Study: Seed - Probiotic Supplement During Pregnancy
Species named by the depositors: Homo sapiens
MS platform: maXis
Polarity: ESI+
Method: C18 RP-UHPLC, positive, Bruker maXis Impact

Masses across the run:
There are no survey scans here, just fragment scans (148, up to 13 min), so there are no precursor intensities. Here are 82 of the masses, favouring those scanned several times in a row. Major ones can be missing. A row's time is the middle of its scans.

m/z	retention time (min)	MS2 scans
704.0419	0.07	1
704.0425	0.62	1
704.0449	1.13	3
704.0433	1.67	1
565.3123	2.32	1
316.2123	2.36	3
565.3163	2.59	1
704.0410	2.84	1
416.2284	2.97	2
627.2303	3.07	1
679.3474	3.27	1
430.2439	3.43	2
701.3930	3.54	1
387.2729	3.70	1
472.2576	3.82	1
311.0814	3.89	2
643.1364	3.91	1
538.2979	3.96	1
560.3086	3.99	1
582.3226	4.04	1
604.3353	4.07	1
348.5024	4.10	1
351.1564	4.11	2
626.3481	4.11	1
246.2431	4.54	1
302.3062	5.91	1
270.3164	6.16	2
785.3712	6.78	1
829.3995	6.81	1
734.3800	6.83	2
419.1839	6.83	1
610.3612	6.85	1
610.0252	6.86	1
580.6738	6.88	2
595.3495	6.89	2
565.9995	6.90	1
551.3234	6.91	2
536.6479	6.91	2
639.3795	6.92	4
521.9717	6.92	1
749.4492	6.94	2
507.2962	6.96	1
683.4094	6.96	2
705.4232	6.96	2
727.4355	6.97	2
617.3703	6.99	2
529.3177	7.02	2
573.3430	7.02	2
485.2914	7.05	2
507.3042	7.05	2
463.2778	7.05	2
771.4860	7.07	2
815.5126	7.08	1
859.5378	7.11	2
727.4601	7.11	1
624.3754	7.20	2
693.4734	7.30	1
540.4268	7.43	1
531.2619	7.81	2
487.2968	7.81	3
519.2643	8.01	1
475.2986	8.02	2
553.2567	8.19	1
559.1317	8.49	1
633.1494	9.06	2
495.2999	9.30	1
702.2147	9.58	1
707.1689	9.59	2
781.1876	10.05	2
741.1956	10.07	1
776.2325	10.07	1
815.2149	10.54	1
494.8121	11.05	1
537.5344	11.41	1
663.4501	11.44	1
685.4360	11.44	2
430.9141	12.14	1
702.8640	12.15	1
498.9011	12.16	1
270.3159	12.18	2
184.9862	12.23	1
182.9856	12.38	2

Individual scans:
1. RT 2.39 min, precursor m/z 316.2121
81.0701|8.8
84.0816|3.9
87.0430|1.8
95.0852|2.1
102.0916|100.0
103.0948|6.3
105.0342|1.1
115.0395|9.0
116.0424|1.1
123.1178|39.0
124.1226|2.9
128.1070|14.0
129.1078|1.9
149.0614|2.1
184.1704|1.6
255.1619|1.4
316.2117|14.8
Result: C16H30NO5+; most likely C16H29NO5 as [M+H]+. No structure assigned. Estimated probability 0.91. Class: Fatty Acyls.
Chance of each structure for C16H29NO5 [M+H]+: 0.11 COC(=O)CCC(=O)OCCN1C(C)(C)CC(O)CC1(C)C | 0.03 CC1(C)CC(OC(=O)CCCC(=O)O)CC(C)(C)N1CCO (in silico) | 0.03 COC(=O)CCC(=O)OC1CC(C)(C)N(CCO)C(C)(C)C1 (in silico) | 0.83 none of these
Annotated peaks: 81.0701 C6H9+ | 102.0916 C5H12NO+ | 115.0395 C5H7O3+ | 123.1178 C9H15+ | 128.1070 C7H14NO+ | 316.2117 C16H30NO5+ (precursor)

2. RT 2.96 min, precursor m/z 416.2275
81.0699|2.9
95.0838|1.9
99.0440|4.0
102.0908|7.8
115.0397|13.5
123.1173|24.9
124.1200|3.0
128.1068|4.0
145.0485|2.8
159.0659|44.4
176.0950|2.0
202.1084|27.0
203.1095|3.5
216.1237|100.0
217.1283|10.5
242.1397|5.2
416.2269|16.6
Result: C20H34NO8+; most likely C20H33NO8 as [M+H]+. No structure assigned. Estimated probability 0.98.
Chance of each structure for C20H33NO8 [M+H]+: 0.17 COC(=O)CCC(=O)OCCN1C(C)(C)CC(OC(=O)CCC(=O)O)CC1(C)C (in silico) | 0.83 none of these
Annotated peaks: 102.0908 C5H12NO+ | 115.0397 C5H7O3+ | 123.1173 C9H15+ | 128.1068 C7H14NO+ | 159.0659 C7H11O4+ | 202.1084 C9H16NO4+ | 216.1237 C10H18NO4+ | 242.1397 C12H20NO4+ | 416.2269 C20H34NO8+ (precursor)

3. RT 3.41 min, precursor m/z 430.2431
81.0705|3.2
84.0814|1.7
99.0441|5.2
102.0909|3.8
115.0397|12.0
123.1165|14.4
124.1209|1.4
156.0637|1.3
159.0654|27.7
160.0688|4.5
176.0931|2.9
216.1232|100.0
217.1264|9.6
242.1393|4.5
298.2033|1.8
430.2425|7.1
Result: Likely COC(=O)CCC(=O)OCCN1C(C)(C)CC(OC(=O)CCC(=O)OC)CC1(C)C (C21H35NO8, [M+H]+). Estimated probability 0.78. Class: Carboxylic acids and derivatives.
Chance of each structure for C21H35NO8 [M+H]+: 0.78 COC(=O)CCC(=O)OCCN1C(C)(C)CC(OC(=O)CCC(=O)OC)CC1(C)C | 0.22 none of these
Annotated peaks: 99.0441 C5H7O2+ | 115.0397 C5H7O3+ from *C(=O)CCC(=O)OC | 123.1165 C9H15+ | 159.0654 C7H11O4+ from *CCOC(=O)CCC(=O)OC | 216.1232 C10H18NO4+ | 242.1393 C12H20NO4+ | 430.2425 C21H36NO8+ (precursor)

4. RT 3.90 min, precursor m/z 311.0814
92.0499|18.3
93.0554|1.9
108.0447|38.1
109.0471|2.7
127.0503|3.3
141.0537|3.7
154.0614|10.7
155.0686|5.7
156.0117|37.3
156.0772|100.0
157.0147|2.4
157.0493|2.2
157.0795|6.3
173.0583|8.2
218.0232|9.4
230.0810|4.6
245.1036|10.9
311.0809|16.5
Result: Likely Sulfadimethoxine, COc1cc(NS(=O)(=O)c2ccc(N)cc2)nc(OC)n1 (C12H14N4O4S, [M+H]+). Estimated probability 0.79. Class: Benzene and substituted derivatives.
Chance of each structure for C12H14N4O4S [M+H]+: 0.79 Sulfadimethoxine, COc1cc(NS(=O)(=O)c2ccc(N)cc2)nc(OC)n1 | 0.09 sulphamoprine, COc1cc(OC)nc(NS(=O)(=O)c2ccc(N)cc2)n1 | 0.05 Sulfadoxine, COc1ncnc(NS(=O)(=O)c2ccc(N)cc2)c1OC | 0.07 none of these
Annotated peaks: 92.0499 C6H6N+ from *c1ccc(N)cc1 | 108.0447 C6H6NO+ | 154.0614 C6H8N3O2+ from *Nc1cc(OC)nc(OC)n1 | 156.0117 C6H6NO2S+ from *S(=O)(=O)c1ccc(N)cc1 | 156.0772 C6H10N3O2+ from *Nc1cc(OC)nc(OC)n1 | 218.0232 C6H8N3O4S+ from *S(=O)(=O)Nc1cc(OC)nc(OC)n1 | 245.1036 C12H13N4O2+ (loss of H2O2S) | 311.0809 C12H15N4O4S+ (precursor)

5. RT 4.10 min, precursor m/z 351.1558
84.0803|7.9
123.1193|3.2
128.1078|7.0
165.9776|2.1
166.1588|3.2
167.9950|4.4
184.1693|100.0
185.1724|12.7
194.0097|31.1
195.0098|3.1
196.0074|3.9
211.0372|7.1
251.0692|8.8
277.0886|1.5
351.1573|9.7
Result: C18H27N2OS2+; most likely C18H26N2OS2 as [M+H]+. No structure assigned. Estimated probability 0.90. Class: Benzothiazoles.
Chance of each structure for C18H26N2OS2 [M+H]+: 0.21 CC1(C)CC(O)CC(C)(C)N1CCSc1nc2ccccc2s1 (in silico) | 0.79 none of these
Annotated peaks: 84.0803 C5H10N+ | 128.1078 C7H14NO+ | 167.9950 C7H6NS2+ | 184.1693 C11H22NO+ | 194.0097 C9H8NS2+ | 211.0372 C9H11N2S2+ | 251.0692 C12H15N2S2+ | 351.1573 C18H27N2OS2+ (precursor)

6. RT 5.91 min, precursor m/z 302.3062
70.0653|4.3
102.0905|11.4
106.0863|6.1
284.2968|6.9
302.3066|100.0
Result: Tentatively 2,2'-(Tetradecylimino)diethanol, CCCCCCCCCCCCCCN(CCO)CCO or a related isomer (C18H39NO2, [M+H]+). Estimated probability 0.53.
Chance of each structure for C18H39NO2 [M+H]+: 0.43 2,2'-(Tetradecylimino)diethanol, CCCCCCCCCCCCCCN(CCO)CCO | 0.57 none of these
Annotated peaks: 70.0653 C4H8N+ | 102.0905 C5H12NO+ | 106.0863 C4H12NO2+ | 284.2968 C18H38NO+ (loss of H2O) | 302.3066 C18H40NO2+ (precursor)

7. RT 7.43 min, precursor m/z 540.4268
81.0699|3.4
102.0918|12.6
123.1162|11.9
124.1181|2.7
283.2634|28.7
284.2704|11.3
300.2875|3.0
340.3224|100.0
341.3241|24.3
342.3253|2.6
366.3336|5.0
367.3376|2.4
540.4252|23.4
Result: C31H58NO6+; most likely C31H57NO6 as [M+H]+. No structure assigned. Estimated probability 0.81. Class: Fatty Acyls.
Chance of each structure for C31H57NO6 [M+H]+: 0.23 CCCCCCCCCCCCCCCC(=O)OCCN1C(C)(C)CC(OC(=O)CCC(=O)O)CC1(C)C (in silico) | 0.77 none of these
Annotated peaks: 102.0918 C5H12NO+ | 123.1162 C9H15+ | 283.2634 C18H35O2+ | 340.3224 C21H42NO2+ | 366.3336 C23H44NO2+ | 540.4252 C31H58NO6+ (precursor)

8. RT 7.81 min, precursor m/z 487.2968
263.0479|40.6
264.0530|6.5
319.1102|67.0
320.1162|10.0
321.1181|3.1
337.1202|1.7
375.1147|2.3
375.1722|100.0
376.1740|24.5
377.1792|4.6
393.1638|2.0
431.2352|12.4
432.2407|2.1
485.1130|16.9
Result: [M+H]+ of C29H43O4P; best candidate, uncertain: CC(C)(C)c1cc2c(c(C(C)(C)C)c1)OP(=O)(O)Oc1c(cc(C(C)(C)C)cc1C(C)(C)C)C2. Estimated probability 0.58. Class: Organic phosphoric acids and derivatives.
Chance of each structure for C29H43O4P [M+H]+: 0.58 CC(C)(C)c1cc2c(c(C(C)(C)C)c1)OP(=O)(O)Oc1c(cc(C(C)(C)C)cc1C(C)(C)C)C2 | 0.42 none of these
Annotated peaks: 319.1102 C17H20O4P+ | 375.1722 C21H28O4P+ | 431.2352 C25H36O4P+ (loss of C4H8)

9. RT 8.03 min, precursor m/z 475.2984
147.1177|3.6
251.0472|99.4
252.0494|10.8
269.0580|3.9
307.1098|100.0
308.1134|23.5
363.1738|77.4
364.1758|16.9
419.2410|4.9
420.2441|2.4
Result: C28H44O4P+; most likely C28H43O4P as [M+H]+. No structure assigned. Estimated probability 0.90. Class: Organic phosphoric acids and derivatives.
Annotated peaks: 307.1098 C16H20O4P+ | 363.1738 C20H28O4P+

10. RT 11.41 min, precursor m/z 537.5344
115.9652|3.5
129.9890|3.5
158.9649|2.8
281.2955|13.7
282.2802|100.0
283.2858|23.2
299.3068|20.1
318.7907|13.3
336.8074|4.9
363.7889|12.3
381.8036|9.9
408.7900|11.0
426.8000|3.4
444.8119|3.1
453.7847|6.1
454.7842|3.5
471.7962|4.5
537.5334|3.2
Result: Tentatively N-[2-(hexadecanoylamino)ethyl]hexadecanamide, CCCCCCCCCCCCCCCC(=O)NCCNC(=O)CCCCCCCCCCCCCCC or a related isomer (C34H68N2O2, [M+H]+). Estimated probability 0.68. Class: Fatty Acyls. A better scan would help confirm this.
Annotated peaks: 281.2955 C18H37N2+ | 282.2802 C18H36NO+ | 299.3068 C18H39N2O+ | 537.5334 C34H69N2O2+ (precursor)

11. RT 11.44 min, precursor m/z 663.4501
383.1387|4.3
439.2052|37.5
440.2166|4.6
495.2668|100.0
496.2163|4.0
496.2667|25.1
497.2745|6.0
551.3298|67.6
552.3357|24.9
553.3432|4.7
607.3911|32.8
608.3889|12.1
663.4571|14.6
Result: Neutral formula C42H63O4P ([M+H]+); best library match Tris(2,4-di-tert-butylphenyl)phosphate, SMILES CC(C)(C)c1ccc(OP(=O)(Oc2ccc(C(C)(C)C)cc2C(C)(C)C)Oc2ccc(C(C)(C)C)cc2C(C)(C)C)c(C(C)(C)C)c1. (Organic acids and derivatives > Organic phosphoric acids and derivatives).
Annotated peaks: 383.1387 C22H24O4P+ | 439.2052 C26H32O4P+ | 495.2668 C30H40O4P+ | 551.3298 C34H48O4P+ | 607.3911 C38H56O4P+ (loss of C4H8) | 663.4571 C42H64O4P+ (precursor)

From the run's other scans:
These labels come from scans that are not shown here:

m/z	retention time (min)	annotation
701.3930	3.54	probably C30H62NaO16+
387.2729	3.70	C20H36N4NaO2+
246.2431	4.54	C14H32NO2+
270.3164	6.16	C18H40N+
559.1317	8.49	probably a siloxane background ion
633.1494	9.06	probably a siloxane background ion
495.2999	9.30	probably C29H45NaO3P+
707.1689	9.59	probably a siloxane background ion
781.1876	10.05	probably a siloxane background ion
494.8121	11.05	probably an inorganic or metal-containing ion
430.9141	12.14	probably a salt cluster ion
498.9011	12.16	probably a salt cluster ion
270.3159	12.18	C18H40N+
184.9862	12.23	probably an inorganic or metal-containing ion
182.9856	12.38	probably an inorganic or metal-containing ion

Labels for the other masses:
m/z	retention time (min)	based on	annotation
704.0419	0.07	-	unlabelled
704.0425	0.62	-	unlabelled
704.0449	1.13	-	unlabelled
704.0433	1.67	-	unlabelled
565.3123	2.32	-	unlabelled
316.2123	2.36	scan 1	probably C16H29NO5 [M+H]+
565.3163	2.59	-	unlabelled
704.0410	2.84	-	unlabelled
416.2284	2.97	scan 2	probably C20H33NO8 [M+H]+
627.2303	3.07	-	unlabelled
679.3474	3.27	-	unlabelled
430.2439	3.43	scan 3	likely COC(=O)CCC(=O)OCCN1C(C)(C)CC(OC(=O)CCC(=O)OC)CC1(C)C, C21H35NO8 [M+H]+, usually a lab contaminant
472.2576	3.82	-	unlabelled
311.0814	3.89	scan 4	likely Sulfadimethoxine, C12H14N4O4S [M+H]+, often an added standard
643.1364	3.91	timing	probably [2M+Na]+ of the molecule that gives 311.0814 (likely Sulfadimethoxine), often an added standard
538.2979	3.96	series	likely a PEG-type polymer or detergent, one of a series 44.026 Da apart in neutral mass
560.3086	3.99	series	likely a PEG-type polymer or detergent, one of a series 44.026 Da apart in neutral mass
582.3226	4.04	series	likely a PEG-type polymer or detergent, one of a series 44.026 Da apart in neutral mass
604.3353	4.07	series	likely a PEG-type polymer or detergent, one of a series 44.026 Da apart in neutral mass
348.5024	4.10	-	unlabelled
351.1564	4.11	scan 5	probably C18H26N2OS2 [M+H]+
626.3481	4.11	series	likely a PEG-type polymer or detergent, one of a series 44.026 Da apart in neutral mass
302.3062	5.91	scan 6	tentatively 2,2'-(Tetradecylimino)diethanol or an isomer, C18H39NO2 [M+H]+, usually a lab contaminant
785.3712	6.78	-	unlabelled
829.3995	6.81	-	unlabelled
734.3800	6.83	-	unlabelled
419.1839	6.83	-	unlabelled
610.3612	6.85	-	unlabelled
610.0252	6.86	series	likely a PEG-type polymer or detergent, one of a series 44.026 Da apart in neutral mass
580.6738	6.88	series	likely a PEG-type polymer or detergent, one of a series 44.026 Da apart in neutral mass
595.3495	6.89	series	likely a PEG-type polymer or detergent, one of a series 44.026 Da apart in neutral mass
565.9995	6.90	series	likely a PEG-type polymer or detergent, one of a series 44.026 Da apart in neutral mass
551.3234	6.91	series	likely a PEG-type polymer or detergent, one of a series 44.026 Da apart in neutral mass
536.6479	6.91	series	likely a PEG-type polymer or detergent, one of a series 44.026 Da apart in neutral mass
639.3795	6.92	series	likely a PEG-type polymer or detergent, one of a series 44.026 Da apart in neutral mass
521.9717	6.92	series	likely a PEG-type polymer or detergent, one of a series 44.026 Da apart in neutral mass
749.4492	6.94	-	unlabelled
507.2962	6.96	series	likely a PEG-type polymer or detergent, one of a series 44.026 Da apart in neutral mass
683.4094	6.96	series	likely a PEG-type polymer or detergent, one of a series 44.026 Da apart in neutral mass
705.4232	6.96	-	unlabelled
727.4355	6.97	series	likely a PEG-type polymer or detergent, one of a series 44.026 Da apart in neutral mass
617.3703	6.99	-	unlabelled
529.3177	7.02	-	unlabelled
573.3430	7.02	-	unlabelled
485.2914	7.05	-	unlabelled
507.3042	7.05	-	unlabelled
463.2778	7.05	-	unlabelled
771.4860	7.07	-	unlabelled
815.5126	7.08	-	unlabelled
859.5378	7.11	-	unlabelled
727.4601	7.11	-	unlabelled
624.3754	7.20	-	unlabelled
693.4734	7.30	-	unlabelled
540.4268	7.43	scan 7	probably C31H57NO6 [M+H]+
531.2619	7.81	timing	probably [M+2Na-H]+ of the molecule that gives 487.2968 (C29H43O4P), usually a lab contaminant
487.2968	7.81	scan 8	tentatively CC(C)(C)c1cc2c(c(C(C)(C)C)c1)OP(=O)(O)Oc1c(cc(C(C)(C)C)cc1C(C)(C)C)C2, C29H43O4P [M+H]+, usually a lab contaminant
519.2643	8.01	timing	probably [M+2Na-H]+ of the molecule that gives 475.2986 (C28H43O4P)
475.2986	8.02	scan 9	probably C28H43O4P [M+H]+
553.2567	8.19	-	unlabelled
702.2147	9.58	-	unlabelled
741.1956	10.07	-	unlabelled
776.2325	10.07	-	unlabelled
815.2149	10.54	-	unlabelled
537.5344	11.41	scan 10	tentatively N-[2-(hexadecanoylamino)ethyl]hexadecanamide or an isomer, C34H68N2O2 [M+H]+, usually a lab contaminant
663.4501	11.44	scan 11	putatively Tris(2,4-di-tert-butylphenyl)phosphate, C42H63O4P [M+H]+, usually a lab contaminant
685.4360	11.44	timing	probably [M+Na]+ of the molecule that gives 663.4501 (putatively Tris(2,4-di-tert-butylphenyl)phosphate), usually a lab contaminant
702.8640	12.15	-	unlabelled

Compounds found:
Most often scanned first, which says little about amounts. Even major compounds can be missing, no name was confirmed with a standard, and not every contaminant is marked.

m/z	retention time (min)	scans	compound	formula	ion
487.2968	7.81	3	tentatively CC(C)(C)c1cc2c(c(C(C)(C)C)c1)OP(=O)(O)Oc1c(cc(C(C)(C)C)cc1C(C)(C)C)C2, usually a lab contaminant	C29H43O4P	[M+H]+
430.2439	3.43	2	likely COC(=O)CCC(=O)OCCN1C(C)(C)CC(OC(=O)CCC(=O)OC)CC1(C)C, usually a lab contaminant	C21H35NO8	[M+H]+
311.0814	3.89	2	likely Sulfadimethoxine, often an added standard	C12H14N4O4S	[M+H]+
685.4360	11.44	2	putatively Tris(2,4-di-tert-butylphenyl)phosphate, usually a lab contaminant	C42H63O4P	probably [M+Na]+
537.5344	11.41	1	tentatively N-[2-(hexadecanoylamino)ethyl]hexadecanamide or an isomer, usually a lab contaminant	C34H68N2O2	[M+H]+
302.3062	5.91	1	tentatively 2,2'-(Tetradecylimino)diethanol or an isomer, usually a lab contaminant	C18H39NO2	[M+H]+